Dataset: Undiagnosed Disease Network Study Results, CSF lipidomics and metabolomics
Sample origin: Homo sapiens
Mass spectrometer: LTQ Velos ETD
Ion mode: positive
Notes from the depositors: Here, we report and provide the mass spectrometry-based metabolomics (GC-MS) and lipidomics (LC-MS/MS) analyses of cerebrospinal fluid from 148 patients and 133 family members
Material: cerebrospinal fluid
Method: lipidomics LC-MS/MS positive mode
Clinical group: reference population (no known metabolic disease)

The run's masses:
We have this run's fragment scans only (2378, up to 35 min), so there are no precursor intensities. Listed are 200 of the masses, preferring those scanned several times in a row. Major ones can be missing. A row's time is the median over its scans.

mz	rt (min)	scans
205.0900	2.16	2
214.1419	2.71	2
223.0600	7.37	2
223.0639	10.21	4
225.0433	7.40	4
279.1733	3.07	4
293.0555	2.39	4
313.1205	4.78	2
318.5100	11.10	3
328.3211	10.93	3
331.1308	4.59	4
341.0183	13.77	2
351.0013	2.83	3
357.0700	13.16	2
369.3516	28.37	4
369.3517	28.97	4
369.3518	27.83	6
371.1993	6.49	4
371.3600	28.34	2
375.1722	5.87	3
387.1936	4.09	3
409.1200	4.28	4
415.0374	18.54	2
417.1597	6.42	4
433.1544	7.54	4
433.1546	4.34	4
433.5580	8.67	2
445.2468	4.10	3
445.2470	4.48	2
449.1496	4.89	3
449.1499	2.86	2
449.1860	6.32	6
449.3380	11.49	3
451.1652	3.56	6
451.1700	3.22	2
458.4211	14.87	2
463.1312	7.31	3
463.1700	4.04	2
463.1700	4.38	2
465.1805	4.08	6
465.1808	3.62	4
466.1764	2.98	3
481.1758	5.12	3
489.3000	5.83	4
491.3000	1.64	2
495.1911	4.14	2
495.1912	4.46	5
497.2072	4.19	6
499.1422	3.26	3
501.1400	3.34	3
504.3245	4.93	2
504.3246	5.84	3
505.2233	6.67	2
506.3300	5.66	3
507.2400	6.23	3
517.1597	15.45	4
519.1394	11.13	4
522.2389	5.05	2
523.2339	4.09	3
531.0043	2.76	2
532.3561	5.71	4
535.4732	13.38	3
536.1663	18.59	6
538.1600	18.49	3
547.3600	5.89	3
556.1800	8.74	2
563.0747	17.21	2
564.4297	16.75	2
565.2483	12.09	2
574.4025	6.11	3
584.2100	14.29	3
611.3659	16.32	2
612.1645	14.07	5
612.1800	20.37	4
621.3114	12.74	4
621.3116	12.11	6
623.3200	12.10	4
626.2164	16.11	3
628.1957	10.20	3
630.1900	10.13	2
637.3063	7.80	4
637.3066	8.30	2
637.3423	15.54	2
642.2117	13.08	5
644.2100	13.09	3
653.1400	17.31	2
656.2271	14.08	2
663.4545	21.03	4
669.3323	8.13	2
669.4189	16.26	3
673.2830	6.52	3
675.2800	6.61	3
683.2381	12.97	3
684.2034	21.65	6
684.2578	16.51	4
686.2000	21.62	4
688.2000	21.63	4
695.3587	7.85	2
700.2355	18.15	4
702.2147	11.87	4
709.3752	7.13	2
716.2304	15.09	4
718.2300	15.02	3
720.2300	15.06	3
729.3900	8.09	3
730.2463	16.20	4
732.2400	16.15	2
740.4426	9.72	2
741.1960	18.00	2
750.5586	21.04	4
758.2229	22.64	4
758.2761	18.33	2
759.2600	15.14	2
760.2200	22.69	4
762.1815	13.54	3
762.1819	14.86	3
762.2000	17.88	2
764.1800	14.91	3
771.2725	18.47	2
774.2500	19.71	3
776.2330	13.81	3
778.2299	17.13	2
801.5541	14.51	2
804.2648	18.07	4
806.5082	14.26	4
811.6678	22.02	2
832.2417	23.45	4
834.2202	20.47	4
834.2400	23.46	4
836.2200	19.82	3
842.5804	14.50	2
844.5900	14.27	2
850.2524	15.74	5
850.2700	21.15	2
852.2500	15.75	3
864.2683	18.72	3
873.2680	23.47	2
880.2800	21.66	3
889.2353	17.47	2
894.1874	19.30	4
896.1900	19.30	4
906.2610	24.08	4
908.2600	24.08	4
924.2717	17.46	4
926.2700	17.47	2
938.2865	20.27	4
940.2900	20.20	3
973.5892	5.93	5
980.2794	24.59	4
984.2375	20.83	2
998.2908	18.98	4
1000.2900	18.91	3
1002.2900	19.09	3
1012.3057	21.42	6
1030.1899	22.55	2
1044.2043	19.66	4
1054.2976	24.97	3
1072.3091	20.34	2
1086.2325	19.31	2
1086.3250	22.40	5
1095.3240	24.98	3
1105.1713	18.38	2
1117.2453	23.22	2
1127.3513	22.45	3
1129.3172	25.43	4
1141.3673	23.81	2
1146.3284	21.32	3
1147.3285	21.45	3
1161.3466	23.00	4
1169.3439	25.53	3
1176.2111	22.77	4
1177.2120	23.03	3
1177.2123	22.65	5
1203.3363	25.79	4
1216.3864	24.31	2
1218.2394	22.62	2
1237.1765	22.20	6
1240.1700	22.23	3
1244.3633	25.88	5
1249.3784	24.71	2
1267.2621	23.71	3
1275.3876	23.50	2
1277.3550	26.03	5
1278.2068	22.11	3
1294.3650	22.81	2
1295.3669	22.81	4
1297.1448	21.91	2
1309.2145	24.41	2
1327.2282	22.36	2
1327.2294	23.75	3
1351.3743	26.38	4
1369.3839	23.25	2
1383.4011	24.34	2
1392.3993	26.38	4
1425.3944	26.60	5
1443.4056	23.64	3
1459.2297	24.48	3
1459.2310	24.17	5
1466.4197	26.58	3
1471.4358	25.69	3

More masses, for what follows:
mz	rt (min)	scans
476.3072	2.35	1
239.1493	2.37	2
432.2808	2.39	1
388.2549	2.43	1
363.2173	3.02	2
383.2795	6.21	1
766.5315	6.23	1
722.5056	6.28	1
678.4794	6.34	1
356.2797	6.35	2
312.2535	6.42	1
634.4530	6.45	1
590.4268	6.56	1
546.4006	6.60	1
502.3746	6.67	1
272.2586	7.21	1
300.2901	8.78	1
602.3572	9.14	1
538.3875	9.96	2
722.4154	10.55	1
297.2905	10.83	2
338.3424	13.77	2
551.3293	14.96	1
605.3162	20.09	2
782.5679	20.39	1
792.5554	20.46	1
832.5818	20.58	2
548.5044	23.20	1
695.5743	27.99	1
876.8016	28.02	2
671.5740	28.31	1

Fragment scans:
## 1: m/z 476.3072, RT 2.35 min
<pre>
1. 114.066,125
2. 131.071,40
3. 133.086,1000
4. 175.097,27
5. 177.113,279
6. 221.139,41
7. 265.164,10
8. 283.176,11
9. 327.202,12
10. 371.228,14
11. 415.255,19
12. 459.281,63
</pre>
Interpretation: [M+NH4]+ of C20H42O11, probably decaethylene glycol, OCCOCCOCCOCCOCCOCCOCCOCCOCCOCCO. Likely class: Organooxygen compounds.
Fragment ions:
  m/z 131.071 C6H11O3+
  m/z 133.086 C6H13O3+ from *CCOCCOCCO
  m/z 177.113 C8H17O4+ from *CCOCCOCCOCCO
  m/z 221.139 C10H21O5+ from *CCOCCOCCOCCOCCO
  m/z 459.281 C20H43O11+ (loss of NH3)
Chance of each structure for C20H42O11 [M+NH4]+:
  decaethylene glycol, OCCOCCOCCOCCOCCOCCOCCOCCOCCOCCO (0.86)
  something else (0.14)

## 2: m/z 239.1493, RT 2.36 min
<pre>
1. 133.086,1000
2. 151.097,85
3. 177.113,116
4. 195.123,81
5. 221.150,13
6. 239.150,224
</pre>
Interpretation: pentaethylene glycol, OCCOCCOCCOCCOCCO; C10H22O6, [M+H]+. No standard was run. Likely class: Organooxygen compounds.
Fragment ions:
  m/z 133.086 C6H13O3+ from *CCOCCOCCO
  m/z 151.097 C6H15O4+ from *OCCOCCOCCO
  m/z 177.113 C8H17O4+ from *CCOCCOCCOCCO
  m/z 195.123 C8H19O5+ (loss of C2H4O)
  m/z 239.150 C10H23O6+ (precursor)
Chance of each structure for C10H22O6 [M+H]+:
  pentaethylene glycol, OCCOCCOCCOCCOCCO (0.93)
  something else (0.07)

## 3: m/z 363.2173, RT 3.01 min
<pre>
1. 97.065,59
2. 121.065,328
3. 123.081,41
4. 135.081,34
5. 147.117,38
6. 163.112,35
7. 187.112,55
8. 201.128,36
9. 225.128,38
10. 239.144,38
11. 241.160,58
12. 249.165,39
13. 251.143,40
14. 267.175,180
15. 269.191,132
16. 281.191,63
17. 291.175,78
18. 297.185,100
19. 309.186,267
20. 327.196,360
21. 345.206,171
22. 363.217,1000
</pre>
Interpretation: C21H30O5, seen as [M+H]+. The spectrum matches Hydrocortisone, CC12CCC(=O)C=C1CCC1C2C(O)CC2(C)C1CCC2(O)C(=O)CO (MSI level 2). Isomers are not excluded. Belongs to Lipids and lipid-like molecules > Steroids and steroid derivatives.
Fragment ions:
  m/z 97.065 C6H9O+
  m/z 121.065 C8H9O+
  m/z 123.081 C8H11O+
  m/z 135.081 C9H11O+
  m/z 147.117 C11H15+
  m/z 163.112 C11H15O+
  m/z 187.112 C13H15O+
  m/z 201.128 C14H17O+
  m/z 241.160 C17H21O+
  m/z 249.165 C19H21+
  m/z 251.143 C18H19O+
  m/z 267.175 C19H23O+
  m/z 269.191 C19H25O+ (loss of C2H6O4)
  m/z 281.191 C20H25O+
  m/z 291.175 C21H23O+
  m/z 297.185 C20H25O2+
  m/z 309.186 C21H25O2+ (loss of 3 H2O)
  m/z 327.196 C21H27O3+ (loss of 2 H2O)
  m/z 345.206 C21H29O4+ (loss of H2O)
  m/z 363.217 C21H31O5+ (precursor)

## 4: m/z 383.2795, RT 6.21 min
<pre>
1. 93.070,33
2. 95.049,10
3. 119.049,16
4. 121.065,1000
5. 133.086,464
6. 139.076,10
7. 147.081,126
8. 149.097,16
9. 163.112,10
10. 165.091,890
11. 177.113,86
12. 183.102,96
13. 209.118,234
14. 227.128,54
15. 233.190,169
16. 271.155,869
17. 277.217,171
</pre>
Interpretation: [M+H]+ of C22H38O5, probably Triton X-45(n=4), CC(C)(C)CC(C)(C)c1ccc(OCCOCCOCCOCCO)cc1. Likely class: Benzene and substituted derivatives.
Fragment ions:
  m/z 121.065 C8H9O+
  m/z 147.081 C10H11O+
  m/z 165.091 C10H13O2+
  m/z 183.102 C10H15O3+
  m/z 209.118 C12H17O3+
  m/z 227.128 C12H19O4+
  m/z 233.190 C16H25O+ from *CCOc1ccc(C(C)(C)CC(C)(C)C)cc1
  m/z 271.155 C14H23O5+ from *c1ccc(OCCOCCOCCOCCO)cc1
  m/z 277.217 C18H29O2+ from *CCOCCOc1ccc(C(C)(C)CC(C)(C)C)cc1
Chance of each structure for C22H38O5 [M+H]+:
  Triton X-45(n=4), CC(C)(C)CC(C)(C)c1ccc(OCCOCCOCCOCCO)cc1 (0.75)
  something else (0.25)

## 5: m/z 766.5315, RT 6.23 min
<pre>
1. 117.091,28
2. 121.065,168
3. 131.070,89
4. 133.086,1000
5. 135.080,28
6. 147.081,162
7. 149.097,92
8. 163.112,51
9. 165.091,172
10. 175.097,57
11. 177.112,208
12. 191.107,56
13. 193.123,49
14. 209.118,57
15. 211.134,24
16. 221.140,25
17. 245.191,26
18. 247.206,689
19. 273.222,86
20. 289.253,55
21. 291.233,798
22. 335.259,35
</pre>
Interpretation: Tentatively CCCCCCCCCc1ccc(OCCOCCOCCOCCOCCOCCOCCOCCOCCOCCOCCOCCO)cc1 or a related isomer (C39H72O13, [M+NH4]+). Likely class: Phenol ethers.
Fragment ions:
  m/z 121.065 C8H9O+
  m/z 131.070 C6H11O3+
  m/z 133.086 C6H13O3+
  m/z 147.081 C10H11O+
  m/z 149.097 C10H13O+
  m/z 163.112 C11H15O+
  m/z 165.091 C10H13O2+
  m/z 175.097 C8H15O4+
  m/z 177.112 C8H17O4+
  m/z 191.107 C12H15O2+
  m/z 193.123 C12H17O2+
  m/z 209.118 C12H17O3+
  m/z 247.206 C17H27O+
  m/z 273.222 C19H29O+
  m/z 289.253 C20H33O+
  m/z 291.233 C19H31O2+
Chance of each structure for C39H72O13 [M+NH4]+:
  CCCCCCCCCc1ccc(OCCOCCOCCOCCOCCOCCOCCOCCOCCOCCOCCOCCO)cc1 (0.36)
  CCC(C)CCC(CC)c1ccc(OCCOCCOCCOCCOCCOCCOCCOCCOCCOCCOCCOCCO)cc1 (0.04)
  CCCCCCC(C)(C)c1ccc(OCCOCCOCCOCCOCCOCCOCCOCCOCCOCCOCCOCCO)cc1 (0.03)
  something else (0.57)

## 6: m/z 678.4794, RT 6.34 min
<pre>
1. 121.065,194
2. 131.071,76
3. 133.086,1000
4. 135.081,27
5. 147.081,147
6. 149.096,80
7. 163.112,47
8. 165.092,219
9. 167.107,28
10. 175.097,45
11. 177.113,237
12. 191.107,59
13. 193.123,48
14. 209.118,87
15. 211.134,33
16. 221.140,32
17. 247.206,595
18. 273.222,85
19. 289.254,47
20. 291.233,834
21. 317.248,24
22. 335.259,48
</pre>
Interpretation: Tentatively CCCCCCCCCc1ccc(OCCOCCOCCOCCOCCOCCOCCOCCOCCOCCO)cc1 or a related isomer (C35H64O11, [M+NH4]+). Likely class: Phenol ethers.
Fragment ions:
  m/z 121.065 C8H9O+
  m/z 131.071 C6H11O3+
  m/z 133.086 C6H13O3+
  m/z 147.081 C10H11O+
  m/z 149.096 C10H13O+
  m/z 163.112 C11H15O+
  m/z 165.092 C10H13O2+
  m/z 175.097 C8H15O4+
  m/z 177.113 C8H17O4+
  m/z 191.107 C12H15O2+
  m/z 193.123 C12H17O2+
  m/z 209.118 C12H17O3+
  m/z 247.206 C17H27O+
  m/z 273.222 C19H29O+
  m/z 289.254 C20H33O+
  m/z 291.233 C19H31O2+
  m/z 335.259 C21H35O3+
Chance of each structure for C35H64O11 [M+NH4]+:
  CCCCCCCCCc1ccc(OCCOCCOCCOCCOCCOCCOCCOCCOCCOCCO)cc1 (0.34)
  CC(C)CC(C)CC(C)c1ccc(OCCOCCOCCOCCOCCOCCOCCOCCOCCOCCO)cc1 (0.06)
  CCC(C)CCC(CC)c1ccc(OCCOCCOCCOCCOCCOCCOCCOCCOCCOCCO)cc1 (0.06)
  CCCCCCC(C)(C)c1ccc(OCCOCCOCCOCCOCCOCCOCCOCCOCCOCCO)cc1 (0.04)
  CC(C)CCCCCCc1ccc(OCCOCCOCCOCCOCCOCCOCCOCCOCCOCCO)cc1 (0.03)
  something else (0.47)

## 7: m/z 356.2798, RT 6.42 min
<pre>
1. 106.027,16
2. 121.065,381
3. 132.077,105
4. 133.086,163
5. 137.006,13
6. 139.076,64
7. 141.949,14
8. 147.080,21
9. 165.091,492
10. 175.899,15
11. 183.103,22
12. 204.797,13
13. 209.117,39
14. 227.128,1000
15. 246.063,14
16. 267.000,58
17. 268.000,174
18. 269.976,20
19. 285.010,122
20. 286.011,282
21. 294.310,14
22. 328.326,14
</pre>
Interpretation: Tentatively CC(C)(C)CC(C)(C)c1ccc(OCCOCCOCCO)cc1 (C20H34O4, [M+NH4]+).
Fragment ions:
  m/z 121.065 C8H9O+
  m/z 139.076 C8H11O2+
  m/z 165.091 C10H13O2+
  m/z 227.128 C12H19O4+
Chance of each structure for C20H34O4 [M+NH4]+:
  CC(C)(C)CC(C)(C)c1ccc(OCCOCCOCCO)cc1 (0.69)
  CCCCCC(C)(C)c1ccc(OCCOCCOCCO)cc1 (0.03)
  something else (0.28)

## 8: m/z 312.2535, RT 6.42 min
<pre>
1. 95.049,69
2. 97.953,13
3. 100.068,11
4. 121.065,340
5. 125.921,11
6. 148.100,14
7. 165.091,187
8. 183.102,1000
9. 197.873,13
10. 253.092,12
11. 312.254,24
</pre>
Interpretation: Tentatively NP-40, CC(C)(C)CC(C)(C)c1ccc(OCCOCCO)cc1 (C18H30O3, [M+NH4]+).
Fragment ions:
  m/z 95.049 C6H7O+
  m/z 121.065 C8H9O+
  m/z 165.091 C10H13O2+
  m/z 183.102 C10H15O3+
  m/z 312.254 C18H34NO3+ (precursor)
Chance of each structure for C18H30O3 [M+NH4]+:
  NP-40, CC(C)(C)CC(C)(C)c1ccc(OCCOCCO)cc1 (0.50)
  something else (0.50)

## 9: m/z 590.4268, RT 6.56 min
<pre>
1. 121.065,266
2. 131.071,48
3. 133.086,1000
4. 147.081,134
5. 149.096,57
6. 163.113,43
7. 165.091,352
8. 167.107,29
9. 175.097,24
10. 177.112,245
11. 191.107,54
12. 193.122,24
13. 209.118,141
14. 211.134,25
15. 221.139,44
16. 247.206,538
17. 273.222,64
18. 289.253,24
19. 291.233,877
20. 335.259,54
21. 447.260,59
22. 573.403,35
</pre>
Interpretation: Tentatively CCCCCCCCCc1ccc(OCCOCCOCCOCCOCCOCCOCCOCCO)cc1 or a related isomer (C31H56O9, [M+NH4]+).
Fragment ions:
  m/z 121.065 C8H9O+
  m/z 131.071 C6H11O3+
  m/z 147.081 C10H11O+
  m/z 149.096 C10H13O+
  m/z 163.113 C11H15O+
  m/z 165.091 C10H13O2+
  m/z 191.107 C12H15O2+
  m/z 209.118 C12H17O3+
  m/z 247.206 C17H27O+
  m/z 273.222 C19H29O+
  m/z 291.233 C19H31O2+
  m/z 447.260 C22H39O9+
Chance of each structure for C31H56O9 [M+NH4]+:
  CCCCCCCCCc1ccc(OCCOCCOCCOCCOCCOCCOCCOCCO)cc1 (0.32)
  CCCCCCC(C)(C)c1ccc(OCCOCCOCCOCCOCCOCCOCCOCCO)cc1 (0.06)
  CCC(C)CCC(CC)c1ccc(OCCOCCOCCOCCOCCOCCOCCOCCO)cc1 (0.04)
  CCCCC(CCCC)c1ccc(OCCOCCOCCOCCOCCOCCOCCOCCO)cc1 (0.04)
  CCCCCC(C)(CC)c1ccc(OCCOCCOCCOCCOCCOCCOCCOCCO)cc1 (0.03)
  something else (0.51)

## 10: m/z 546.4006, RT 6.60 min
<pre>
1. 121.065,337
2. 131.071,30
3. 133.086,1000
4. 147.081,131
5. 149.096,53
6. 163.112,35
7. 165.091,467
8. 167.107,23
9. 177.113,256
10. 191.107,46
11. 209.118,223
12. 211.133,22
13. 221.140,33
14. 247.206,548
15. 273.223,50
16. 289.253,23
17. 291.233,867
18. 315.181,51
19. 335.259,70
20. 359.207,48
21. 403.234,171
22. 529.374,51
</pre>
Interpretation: Tentatively CCCCCCCCCc1ccc(OCCOCCOCCOCCOCCOCCOCCO)cc1 or a related isomer (C29H52O8, [M+NH4]+).
Fragment ions:
  m/z 121.065 C8H9O+
  m/z 147.081 C10H11O+
  m/z 149.096 C10H13O+
  m/z 165.091 C10H13O2+
  m/z 191.107 C12H15O2+
  m/z 209.118 C12H17O3+
  m/z 247.206 C17H27O+
  m/z 273.223 C19H29O+
  m/z 291.233 C19H31O2+
  m/z 315.181 C16H27O6+
  m/z 359.207 C18H31O7+
  m/z 403.234 C20H35O8+
  m/z 529.374 C29H53O8+ (loss of NH3)
Chance of each structure for C29H52O8 [M+NH4]+:
  CCCCCCCCCc1ccc(OCCOCCOCCOCCOCCOCCOCCO)cc1 (0.21)
  CCCCCCC(C)(C)c1ccc(OCCOCCOCCOCCOCCOCCOCCO)cc1 (0.17)
  something else (0.62)

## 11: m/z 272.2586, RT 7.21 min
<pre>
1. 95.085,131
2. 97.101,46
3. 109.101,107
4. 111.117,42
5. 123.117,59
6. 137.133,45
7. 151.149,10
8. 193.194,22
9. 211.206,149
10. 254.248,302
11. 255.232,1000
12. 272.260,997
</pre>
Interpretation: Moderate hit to Myristoyl Ethanolamide, CCCCCCCCCCCCCC(=O)NCCO; C16H33NO2 as [M+H]+. The formula is firmer than the structure. Shorthand NAE 14:0. Chain, branch and double-bond positions are not determined. Compound class: Organonitrogen compounds.
Fragment ions:
  m/z 95.085 C7H11+
  m/z 97.101 C7H13+
  m/z 109.101 C8H13+
  m/z 111.117 C8H15+
  m/z 123.117 C9H15+
  m/z 211.206 C14H27O+ (loss of C2H7NO)
  m/z 254.248 C16H32NO+ (loss of H2O)
  m/z 255.232 C16H31O2+ (loss of NH3)
  m/z 272.260 C16H34NO2+ (precursor)

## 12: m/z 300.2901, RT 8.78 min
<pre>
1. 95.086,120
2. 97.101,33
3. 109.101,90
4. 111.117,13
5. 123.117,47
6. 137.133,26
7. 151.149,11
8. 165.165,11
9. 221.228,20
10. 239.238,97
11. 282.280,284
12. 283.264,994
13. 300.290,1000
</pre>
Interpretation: Likely Palmitoylethanolamide, CCCCCCCCCCCCCCCC(=O)NCCO or a close isomer (C18H37NO2, [M+H]+). Likely class: Organonitrogen compounds.
Fragment ions:
  m/z 95.086 C7H11+
  m/z 109.101 C8H13+
  m/z 123.117 C9H15+
  m/z 239.238 C16H31O+ (loss of C2H7NO)
  m/z 282.280 C18H36NO+ (loss of H2O)
  m/z 283.264 C18H35O2+ (loss of NH3)
  m/z 300.290 C18H38NO2+ (precursor)

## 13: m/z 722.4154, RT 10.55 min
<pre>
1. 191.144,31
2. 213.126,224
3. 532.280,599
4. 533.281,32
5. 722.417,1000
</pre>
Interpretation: Tentatively Antioxidant TH-1790, Cc1cc(C(C)(C)C)c(O)c(C)c1Cn1c(=O)n(Cc2c(C)cc(C(C)(C)C)c(O)c2C)c(=O)n(Cc2c(C)cc(C(C)(C)C)c(O)c2C)c1=O (C42H57N3O6, [M+Na]+). Likely class: Benzene and substituted derivatives.
Fragment ions:
  m/z 191.144 C13H19O+
  m/z 213.126 C13H18NaO+
  m/z 722.417 C42H57N3NaO6+ (precursor)
Chance of each structure for C42H57N3O6 [M+Na]+:
  Antioxidant TH-1790, Cc1cc(C(C)(C)C)c(O)c(C)c1Cn1c(=O)n(Cc2c(C)cc(C(C)(C)C)c(O)c2C)c(=O)n(Cc2c(C)cc(C(C)(C)C)c(O)c2C)c1=O (0.57)
  CCc1cc(Cn2c(=O)n(Cc3cc(CC)c(O)c(C(C)(C)C)c3)c(=O)n(Cc3cc(CC)c(O)c(C(C)(C)C)c3)c2=O)cc(C(C)(C)C)c1O (0.04)
  CC(C)c1cc(Cn2c(=O)n(Cc3cc(C(C)C)c(O)c(C(C)C)c3)c(=O)n(Cc3cc(C(C)C)c(O)c(C(C)C)c3)c2=O)cc(C(C)C)c1O (0.04)
  something else (0.35)

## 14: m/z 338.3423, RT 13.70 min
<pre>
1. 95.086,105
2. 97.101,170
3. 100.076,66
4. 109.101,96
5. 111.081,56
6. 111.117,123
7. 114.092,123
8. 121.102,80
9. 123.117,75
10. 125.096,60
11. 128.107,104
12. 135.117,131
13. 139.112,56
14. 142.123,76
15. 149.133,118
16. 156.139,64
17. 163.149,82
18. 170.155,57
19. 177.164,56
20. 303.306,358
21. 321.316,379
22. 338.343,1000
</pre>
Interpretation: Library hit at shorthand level: FA 22:1 amide | C22H43NO | [M+H]+. Compound class: fatty acid amide.
Fragment ions:
  m/z 97.101 C7H13+
  m/z 109.101 C8H13+
  m/z 111.117 C8H15+
  m/z 114.092 C6H12NO+
  m/z 121.102 C9H13+
  m/z 123.117 C9H15+
  m/z 128.107 C7H14NO+
  m/z 135.117 C10H15+
  m/z 139.112 C9H15O+
  m/z 142.123 C8H16NO+
  m/z 149.133 C11H17+
  m/z 156.139 C9H18NO+
  m/z 163.149 C12H19+
  m/z 170.155 C10H20NO+
  m/z 177.164 C13H21+
  m/z 303.306 C22H39+ (loss of H2O + NH3)
  m/z 321.316 C22H41O+ (loss of NH3)
  m/z 338.343 C22H44NO+ (precursor)

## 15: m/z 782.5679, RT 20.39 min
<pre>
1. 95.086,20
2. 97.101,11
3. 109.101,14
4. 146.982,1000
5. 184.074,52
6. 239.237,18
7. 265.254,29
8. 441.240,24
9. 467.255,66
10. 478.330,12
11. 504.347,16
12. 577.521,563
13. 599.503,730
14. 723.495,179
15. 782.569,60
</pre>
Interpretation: Lipid PC 34:1 (C42H82NO8P, [M+Na]+); chains and positions are not fixed.
Fragment ions:
  m/z 146.982 C2H5NaO4P+
  m/z 467.255 C23H41NaO6P+
  m/z 577.521 C37H69O4+
  m/z 723.495 C39H73NaO8P+ (loss of C3H9N)
  m/z 782.569 C42H82NNaO8P+ (precursor)

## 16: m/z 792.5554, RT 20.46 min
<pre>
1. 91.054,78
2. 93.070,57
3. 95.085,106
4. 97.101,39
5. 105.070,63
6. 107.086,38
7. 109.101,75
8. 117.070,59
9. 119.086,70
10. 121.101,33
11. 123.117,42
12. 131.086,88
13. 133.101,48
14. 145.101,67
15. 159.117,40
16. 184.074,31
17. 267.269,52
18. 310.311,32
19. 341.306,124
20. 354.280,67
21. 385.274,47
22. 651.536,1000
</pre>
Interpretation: [M+H]+ of PE 40:6, C45H78NO8P (rule-based lipid annotation).
Fragment ions:
  m/z 91.054 C7H7+
  m/z 93.070 C7H9+
  m/z 95.085 C7H11+
  m/z 105.070 C8H9+
  m/z 109.101 C8H13+
  m/z 117.070 C9H9+
  m/z 119.086 C9H11+
  m/z 123.117 C9H15+
  m/z 131.086 C10H11+
  m/z 133.101 C10H13+
  m/z 145.101 C11H13+
  m/z 159.117 C12H15+
  m/z 267.269 C18H35O+
  m/z 341.306 C21H41O3+
  m/z 354.280 C24H36NO+
  m/z 651.536 C43H71O4+

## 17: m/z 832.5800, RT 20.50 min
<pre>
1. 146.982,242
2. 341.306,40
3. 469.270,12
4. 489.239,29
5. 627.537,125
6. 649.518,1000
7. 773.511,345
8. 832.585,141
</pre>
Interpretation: A weak lead: PC 38:4, C46H84NO8P, [M+Na]+.
Fragment ions:
  m/z 146.982 C2H5NaO4P+
  m/z 773.511 C43H75NaO8P+ (loss of C3H9N)
  m/z 832.585 C46H84NNaO8P+ (precursor)

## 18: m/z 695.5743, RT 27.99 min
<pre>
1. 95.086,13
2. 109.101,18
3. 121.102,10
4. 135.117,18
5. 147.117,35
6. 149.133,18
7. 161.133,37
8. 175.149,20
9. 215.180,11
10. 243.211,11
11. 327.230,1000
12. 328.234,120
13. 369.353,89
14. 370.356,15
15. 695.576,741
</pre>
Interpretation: Likely the lipid CE 20:4 (C47H76O2, [M+Na]+).
Fragment ions:
  m/z 327.230 C20H32NaO2+
  m/z 369.353 C27H45+
  m/z 695.576 C47H76NaO2+ (precursor)

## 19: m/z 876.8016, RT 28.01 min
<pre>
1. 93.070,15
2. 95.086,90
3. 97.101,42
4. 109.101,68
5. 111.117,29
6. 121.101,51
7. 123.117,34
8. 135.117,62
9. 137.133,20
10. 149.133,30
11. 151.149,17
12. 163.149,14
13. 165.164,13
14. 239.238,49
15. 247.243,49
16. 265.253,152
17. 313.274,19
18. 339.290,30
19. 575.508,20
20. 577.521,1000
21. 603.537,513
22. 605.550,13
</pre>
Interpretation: Level 3: TG 52:2 | C55H102O6 | [M+NH4]+.
Fragment ions:
  m/z 95.086 C7H11+
  m/z 97.101 C7H13+
  m/z 109.101 C8H13+
  m/z 121.101 C9H13+
  m/z 135.117 C10H15+
  m/z 239.238 C16H31O+
  m/z 247.243 C18H31+
  m/z 265.253 C18H33O+
  m/z 577.521 C37H69O4+
  m/z 603.537 C39H71O4+

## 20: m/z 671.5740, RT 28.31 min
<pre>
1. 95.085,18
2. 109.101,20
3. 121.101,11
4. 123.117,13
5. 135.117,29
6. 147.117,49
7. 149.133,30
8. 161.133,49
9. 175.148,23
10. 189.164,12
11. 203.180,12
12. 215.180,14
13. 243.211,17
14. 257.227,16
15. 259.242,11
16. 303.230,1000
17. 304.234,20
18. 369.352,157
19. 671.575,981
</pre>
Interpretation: Level 3: C45H76O2 | [M+Na]+ | CE 18:2 or isomer. Class: cholesteryl ester.
Fragment ions:
  m/z 121.101 C9H13+
  m/z 161.133 C12H17+
  m/z 259.242 C19H31+
  m/z 303.230 C18H32NaO2+
  m/z 369.352 C27H45+
  m/z 671.575 C45H76NaO2+ (precursor)

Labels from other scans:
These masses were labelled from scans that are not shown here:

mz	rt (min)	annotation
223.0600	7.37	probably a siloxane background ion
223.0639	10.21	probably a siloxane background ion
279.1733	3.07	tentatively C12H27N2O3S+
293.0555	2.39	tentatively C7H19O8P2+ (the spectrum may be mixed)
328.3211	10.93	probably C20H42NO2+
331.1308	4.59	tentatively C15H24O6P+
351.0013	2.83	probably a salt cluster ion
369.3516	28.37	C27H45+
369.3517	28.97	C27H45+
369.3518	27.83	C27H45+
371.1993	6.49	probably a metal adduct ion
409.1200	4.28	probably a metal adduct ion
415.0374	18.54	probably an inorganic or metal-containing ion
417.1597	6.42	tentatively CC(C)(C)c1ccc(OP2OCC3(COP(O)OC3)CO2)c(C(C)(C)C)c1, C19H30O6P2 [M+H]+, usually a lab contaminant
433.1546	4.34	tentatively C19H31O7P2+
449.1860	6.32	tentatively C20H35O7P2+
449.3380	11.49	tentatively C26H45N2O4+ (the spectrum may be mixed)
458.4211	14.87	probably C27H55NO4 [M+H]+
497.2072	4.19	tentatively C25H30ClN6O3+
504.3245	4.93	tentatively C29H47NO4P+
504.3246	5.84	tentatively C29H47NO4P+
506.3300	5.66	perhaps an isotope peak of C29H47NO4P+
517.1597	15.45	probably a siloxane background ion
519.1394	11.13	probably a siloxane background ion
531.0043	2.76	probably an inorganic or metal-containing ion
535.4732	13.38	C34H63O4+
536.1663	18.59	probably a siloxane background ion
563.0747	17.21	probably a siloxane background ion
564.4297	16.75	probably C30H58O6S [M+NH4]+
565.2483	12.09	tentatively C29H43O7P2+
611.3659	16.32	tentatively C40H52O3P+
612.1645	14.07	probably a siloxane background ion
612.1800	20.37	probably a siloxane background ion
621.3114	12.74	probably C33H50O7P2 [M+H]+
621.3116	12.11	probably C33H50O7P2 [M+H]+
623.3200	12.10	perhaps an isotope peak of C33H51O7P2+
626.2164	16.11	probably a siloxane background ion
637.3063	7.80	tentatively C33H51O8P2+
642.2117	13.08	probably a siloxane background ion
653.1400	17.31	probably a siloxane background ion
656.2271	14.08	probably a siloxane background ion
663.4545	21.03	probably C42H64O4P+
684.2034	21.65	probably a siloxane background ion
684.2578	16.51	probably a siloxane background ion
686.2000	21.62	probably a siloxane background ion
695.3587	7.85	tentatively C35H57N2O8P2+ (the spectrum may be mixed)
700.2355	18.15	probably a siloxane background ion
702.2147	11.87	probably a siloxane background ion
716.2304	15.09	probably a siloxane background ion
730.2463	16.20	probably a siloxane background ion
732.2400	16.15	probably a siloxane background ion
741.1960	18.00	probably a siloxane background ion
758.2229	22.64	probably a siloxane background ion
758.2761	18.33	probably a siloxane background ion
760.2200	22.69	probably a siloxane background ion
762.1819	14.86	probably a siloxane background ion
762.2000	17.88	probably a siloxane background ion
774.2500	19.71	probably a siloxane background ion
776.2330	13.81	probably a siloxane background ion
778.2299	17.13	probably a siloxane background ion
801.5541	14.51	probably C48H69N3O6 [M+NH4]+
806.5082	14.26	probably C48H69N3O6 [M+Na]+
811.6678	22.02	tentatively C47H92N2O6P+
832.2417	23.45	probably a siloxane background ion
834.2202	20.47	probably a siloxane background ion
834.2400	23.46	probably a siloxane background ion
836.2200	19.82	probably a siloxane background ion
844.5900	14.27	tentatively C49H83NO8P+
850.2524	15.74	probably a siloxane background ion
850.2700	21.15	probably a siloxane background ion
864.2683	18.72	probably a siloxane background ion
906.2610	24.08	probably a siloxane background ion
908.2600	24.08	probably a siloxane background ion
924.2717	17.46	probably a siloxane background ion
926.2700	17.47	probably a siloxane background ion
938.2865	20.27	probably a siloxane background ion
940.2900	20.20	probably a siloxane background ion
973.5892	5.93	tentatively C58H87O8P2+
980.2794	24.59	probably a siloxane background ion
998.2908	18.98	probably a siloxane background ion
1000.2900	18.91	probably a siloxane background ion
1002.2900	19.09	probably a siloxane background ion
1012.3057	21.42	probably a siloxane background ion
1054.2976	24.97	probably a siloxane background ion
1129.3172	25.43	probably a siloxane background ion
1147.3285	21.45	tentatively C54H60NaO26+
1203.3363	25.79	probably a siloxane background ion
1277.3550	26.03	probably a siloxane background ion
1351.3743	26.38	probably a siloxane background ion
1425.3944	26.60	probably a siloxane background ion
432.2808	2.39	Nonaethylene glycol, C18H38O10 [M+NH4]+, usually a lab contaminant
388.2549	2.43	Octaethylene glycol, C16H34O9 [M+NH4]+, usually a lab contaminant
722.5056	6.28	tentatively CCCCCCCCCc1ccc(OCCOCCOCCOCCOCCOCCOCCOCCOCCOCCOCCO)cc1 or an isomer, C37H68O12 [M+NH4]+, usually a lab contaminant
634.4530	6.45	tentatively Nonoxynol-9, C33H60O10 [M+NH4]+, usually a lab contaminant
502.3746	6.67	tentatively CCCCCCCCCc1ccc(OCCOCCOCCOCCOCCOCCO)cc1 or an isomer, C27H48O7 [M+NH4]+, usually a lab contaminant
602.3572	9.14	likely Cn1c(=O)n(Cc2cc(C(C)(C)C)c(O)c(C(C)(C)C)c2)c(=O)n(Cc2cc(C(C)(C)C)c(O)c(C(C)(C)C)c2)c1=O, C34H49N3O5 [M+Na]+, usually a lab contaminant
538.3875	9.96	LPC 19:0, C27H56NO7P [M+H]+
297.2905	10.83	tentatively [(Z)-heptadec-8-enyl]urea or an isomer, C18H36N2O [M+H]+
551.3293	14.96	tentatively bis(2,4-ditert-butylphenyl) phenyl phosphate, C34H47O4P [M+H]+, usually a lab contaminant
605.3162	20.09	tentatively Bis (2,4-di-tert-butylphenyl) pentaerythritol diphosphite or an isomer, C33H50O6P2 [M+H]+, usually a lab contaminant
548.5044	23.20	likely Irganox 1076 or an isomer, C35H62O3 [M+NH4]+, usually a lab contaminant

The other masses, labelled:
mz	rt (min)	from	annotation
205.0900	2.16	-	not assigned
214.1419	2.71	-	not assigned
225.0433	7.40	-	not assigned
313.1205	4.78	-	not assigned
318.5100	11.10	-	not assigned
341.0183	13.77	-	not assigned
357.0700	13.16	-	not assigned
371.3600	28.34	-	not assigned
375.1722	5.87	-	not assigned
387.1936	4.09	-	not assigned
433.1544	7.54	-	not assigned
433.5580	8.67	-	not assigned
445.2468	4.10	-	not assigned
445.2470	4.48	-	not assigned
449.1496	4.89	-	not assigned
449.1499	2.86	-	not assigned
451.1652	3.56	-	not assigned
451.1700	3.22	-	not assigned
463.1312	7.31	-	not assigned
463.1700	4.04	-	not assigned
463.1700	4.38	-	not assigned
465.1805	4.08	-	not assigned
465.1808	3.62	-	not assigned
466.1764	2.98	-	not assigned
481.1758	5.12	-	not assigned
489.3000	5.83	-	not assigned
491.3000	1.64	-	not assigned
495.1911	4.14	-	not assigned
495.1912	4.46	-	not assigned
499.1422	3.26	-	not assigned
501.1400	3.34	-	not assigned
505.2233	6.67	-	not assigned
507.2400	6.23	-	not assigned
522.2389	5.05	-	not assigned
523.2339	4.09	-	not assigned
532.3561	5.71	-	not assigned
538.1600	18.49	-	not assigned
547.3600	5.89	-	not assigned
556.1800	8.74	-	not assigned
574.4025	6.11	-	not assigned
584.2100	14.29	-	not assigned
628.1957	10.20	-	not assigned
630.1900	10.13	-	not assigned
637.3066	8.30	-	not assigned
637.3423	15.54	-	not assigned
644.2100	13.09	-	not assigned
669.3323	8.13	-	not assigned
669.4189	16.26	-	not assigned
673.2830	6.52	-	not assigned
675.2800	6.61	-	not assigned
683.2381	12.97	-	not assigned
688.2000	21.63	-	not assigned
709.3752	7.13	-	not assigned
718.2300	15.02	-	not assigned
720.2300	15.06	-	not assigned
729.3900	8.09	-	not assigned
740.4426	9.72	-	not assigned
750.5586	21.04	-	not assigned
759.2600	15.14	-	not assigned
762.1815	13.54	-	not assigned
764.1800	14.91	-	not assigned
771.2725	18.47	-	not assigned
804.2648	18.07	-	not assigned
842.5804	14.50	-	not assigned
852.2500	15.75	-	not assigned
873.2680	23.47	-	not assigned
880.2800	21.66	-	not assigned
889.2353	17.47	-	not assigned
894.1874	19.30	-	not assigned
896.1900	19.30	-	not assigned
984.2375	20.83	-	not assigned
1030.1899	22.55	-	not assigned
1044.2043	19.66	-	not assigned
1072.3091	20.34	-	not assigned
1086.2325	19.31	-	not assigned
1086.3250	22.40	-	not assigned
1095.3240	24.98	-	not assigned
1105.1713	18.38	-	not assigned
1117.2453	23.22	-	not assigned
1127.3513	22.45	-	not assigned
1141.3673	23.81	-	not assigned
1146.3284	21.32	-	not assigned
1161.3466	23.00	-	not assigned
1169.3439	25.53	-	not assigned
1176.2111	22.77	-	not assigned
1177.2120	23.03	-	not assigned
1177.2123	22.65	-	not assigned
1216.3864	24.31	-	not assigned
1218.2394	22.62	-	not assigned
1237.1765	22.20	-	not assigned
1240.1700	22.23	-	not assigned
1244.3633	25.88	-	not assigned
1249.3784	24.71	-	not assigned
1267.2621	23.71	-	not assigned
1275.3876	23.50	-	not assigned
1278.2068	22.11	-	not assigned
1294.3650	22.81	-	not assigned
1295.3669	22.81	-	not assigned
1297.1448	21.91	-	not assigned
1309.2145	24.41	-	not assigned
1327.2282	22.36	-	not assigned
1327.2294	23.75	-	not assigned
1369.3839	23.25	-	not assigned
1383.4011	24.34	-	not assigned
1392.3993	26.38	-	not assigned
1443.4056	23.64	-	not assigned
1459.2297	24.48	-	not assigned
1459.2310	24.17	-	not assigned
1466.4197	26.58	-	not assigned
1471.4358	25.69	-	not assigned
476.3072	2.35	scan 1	likely decaethylene glycol, C20H42O11 [M+NH4]+, usually a lab contaminant
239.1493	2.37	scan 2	pentaethylene glycol, C10H22O6 [M+H]+, usually a lab contaminant
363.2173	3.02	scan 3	putatively Hydrocortisone, C21H30O5 [M+H]+
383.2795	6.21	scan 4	likely Triton X-45(n=4), C22H38O5 [M+H]+, usually a lab contaminant
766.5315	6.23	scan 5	tentatively CCCCCCCCCc1ccc(OCCOCCOCCOCCOCCOCCOCCOCCOCCOCCOCCOCCO)cc1 or an isomer, C39H72O13 [M+NH4]+, usually a lab contaminant
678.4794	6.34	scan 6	tentatively CCCCCCCCCc1ccc(OCCOCCOCCOCCOCCOCCOCCOCCOCCOCCO)cc1 or an isomer, C35H64O11 [M+NH4]+, usually a lab contaminant
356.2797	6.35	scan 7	tentatively CC(C)(C)CC(C)(C)c1ccc(OCCOCCOCCO)cc1, C20H34O4 [M+NH4]+, usually a lab contaminant
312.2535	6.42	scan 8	tentatively NP-40, C18H30O3 [M+NH4]+, usually a lab contaminant
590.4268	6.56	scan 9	tentatively CCCCCCCCCc1ccc(OCCOCCOCCOCCOCCOCCOCCOCCO)cc1 or an isomer, C31H56O9 [M+NH4]+, usually a lab contaminant
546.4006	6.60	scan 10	tentatively CCCCCCCCCc1ccc(OCCOCCOCCOCCOCCOCCOCCO)cc1 or an isomer, C29H52O8 [M+NH4]+, usually a lab contaminant
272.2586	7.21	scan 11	tentatively Myristoyl Ethanolamide or an isomer, C16H33NO2 [M+H]+
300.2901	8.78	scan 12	likely Palmitoylethanolamide or an isomer, C18H37NO2 [M+H]+
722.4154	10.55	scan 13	tentatively Antioxidant TH-1790, C42H57N3O6 [M+Na]+, usually a lab contaminant
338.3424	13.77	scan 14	putatively FA 22:1 amide, C22H43NO [M+H]+, usually a lab contaminant
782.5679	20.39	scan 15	PC 34:1, C42H82NO8P [M+Na]+
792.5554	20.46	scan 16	PE 40:6, C45H78NO8P [M+H]+
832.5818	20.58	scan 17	tentatively PC 38:4, C46H84NO8P [M+Na]+
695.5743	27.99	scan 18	likely CE 20:4, C47H76O2 [M+Na]+
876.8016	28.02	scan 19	TG 52:2, C55H102O6 [M+NH4]+
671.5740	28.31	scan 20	tentatively CE 18:2 or an isomer, C45H76O2 [M+Na]+

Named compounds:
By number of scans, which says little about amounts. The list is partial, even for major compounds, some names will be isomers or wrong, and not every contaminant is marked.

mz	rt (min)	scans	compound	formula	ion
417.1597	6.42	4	tentatively CC(C)(C)c1ccc(OP2OCC3(COP(O)OC3)CO2)c(C(C)(C)C)c1, usually a lab contaminant	C19H30O6P2	[M+H]+
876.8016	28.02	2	TG 52:2	C55H102O6	[M+NH4]+
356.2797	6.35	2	tentatively CC(C)(C)CC(C)(C)c1ccc(OCCOCCOCCO)cc1, usually a lab contaminant	C20H34O4	[M+NH4]+
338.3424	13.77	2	putatively FA 22:1 amide, usually a lab contaminant	C22H43NO	[M+H]+
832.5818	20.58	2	tentatively PC 38:4	C46H84NO8P	[M+Na]+
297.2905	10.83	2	tentatively [(Z)-heptadec-8-enyl]urea or an isomer	C18H36N2O	[M+H]+
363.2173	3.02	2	putatively Hydrocortisone	C21H30O5	[M+H]+
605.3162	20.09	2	tentatively Bis (2,4-di-tert-butylphenyl) pentaerythritol diphosphite or an isomer, usually a lab contaminant	C33H50O6P2	[M+H]+
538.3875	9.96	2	LPC 19:0	C27H56NO7P	[M+H]+
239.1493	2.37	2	pentaethylene glycol, usually a lab contaminant	C10H22O6	[M+H]+
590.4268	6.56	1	tentatively CCCCCCCCCc1ccc(OCCOCCOCCOCCOCCOCCOCCOCCO)cc1 or an isomer, usually a lab contaminant	C31H56O9	[M+NH4]+
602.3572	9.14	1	likely Cn1c(=O)n(Cc2cc(C(C)(C)C)c(O)c(C(C)(C)C)c2)c(=O)n(Cc2cc(C(C)(C)C)c(O)c(C(C)(C)C)c2)c1=O, usually a lab contaminant	C34H49N3O5	[M+Na]+
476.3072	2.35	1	likely decaethylene glycol, usually a lab contaminant	C20H42O11	[M+NH4]+
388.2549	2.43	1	Octaethylene glycol, usually a lab contaminant	C16H34O9	[M+NH4]+
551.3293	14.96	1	tentatively bis(2,4-ditert-butylphenyl) phenyl phosphate, usually a lab contaminant	C34H47O4P	[M+H]+
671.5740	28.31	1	tentatively CE 18:2 or an isomer	C45H76O2	[M+Na]+
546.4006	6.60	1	tentatively CCCCCCCCCc1ccc(OCCOCCOCCOCCOCCOCCOCCO)cc1 or an isomer, usually a lab contaminant	C29H52O8	[M+NH4]+
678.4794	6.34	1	tentatively CCCCCCCCCc1ccc(OCCOCCOCCOCCOCCOCCOCCOCCOCCOCCO)cc1 or an isomer, usually a lab contaminant	C35H64O11	[M+NH4]+
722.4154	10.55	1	tentatively Antioxidant TH-1790, usually a lab contaminant	C42H57N3O6	[M+Na]+
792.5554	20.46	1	PE 40:6	C45H78NO8P	[M+H]+
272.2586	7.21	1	tentatively Myristoyl Ethanolamide or an isomer	C16H33NO2	[M+H]+
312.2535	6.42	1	tentatively NP-40, usually a lab contaminant	C18H30O3	[M+NH4]+
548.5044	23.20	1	likely Irganox 1076 or an isomer, usually a lab contaminant	C35H62O3	[M+NH4]+
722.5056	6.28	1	tentatively CCCCCCCCCc1ccc(OCCOCCOCCOCCOCCOCCOCCOCCOCCOCCOCCO)cc1 or an isomer, usually a lab contaminant	C37H68O12	[M+NH4]+
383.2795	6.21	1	likely Triton X-45(n=4), usually a lab contaminant	C22H38O5	[M+H]+
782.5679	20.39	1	PC 34:1	C42H82NO8P	[M+Na]+
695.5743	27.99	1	likely CE 20:4	C47H76O2	[M+Na]+
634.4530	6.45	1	tentatively Nonoxynol-9, usually a lab contaminant	C33H60O10	[M+NH4]+
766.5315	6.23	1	tentatively CCCCCCCCCc1ccc(OCCOCCOCCOCCOCCOCCOCCOCCOCCOCCOCCOCCO)cc1 or an isomer, usually a lab contaminant	C39H72O13	[M+NH4]+
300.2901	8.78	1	likely Palmitoylethanolamide or an isomer	C18H37NO2	[M+H]+
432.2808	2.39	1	Nonaethylene glycol, usually a lab contaminant	C18H38O10	[M+NH4]+
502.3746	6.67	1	tentatively CCCCCCCCCc1ccc(OCCOCCOCCOCCOCCOCCO)cc1 or an isomer, usually a lab contaminant	C27H48O7	[M+NH4]+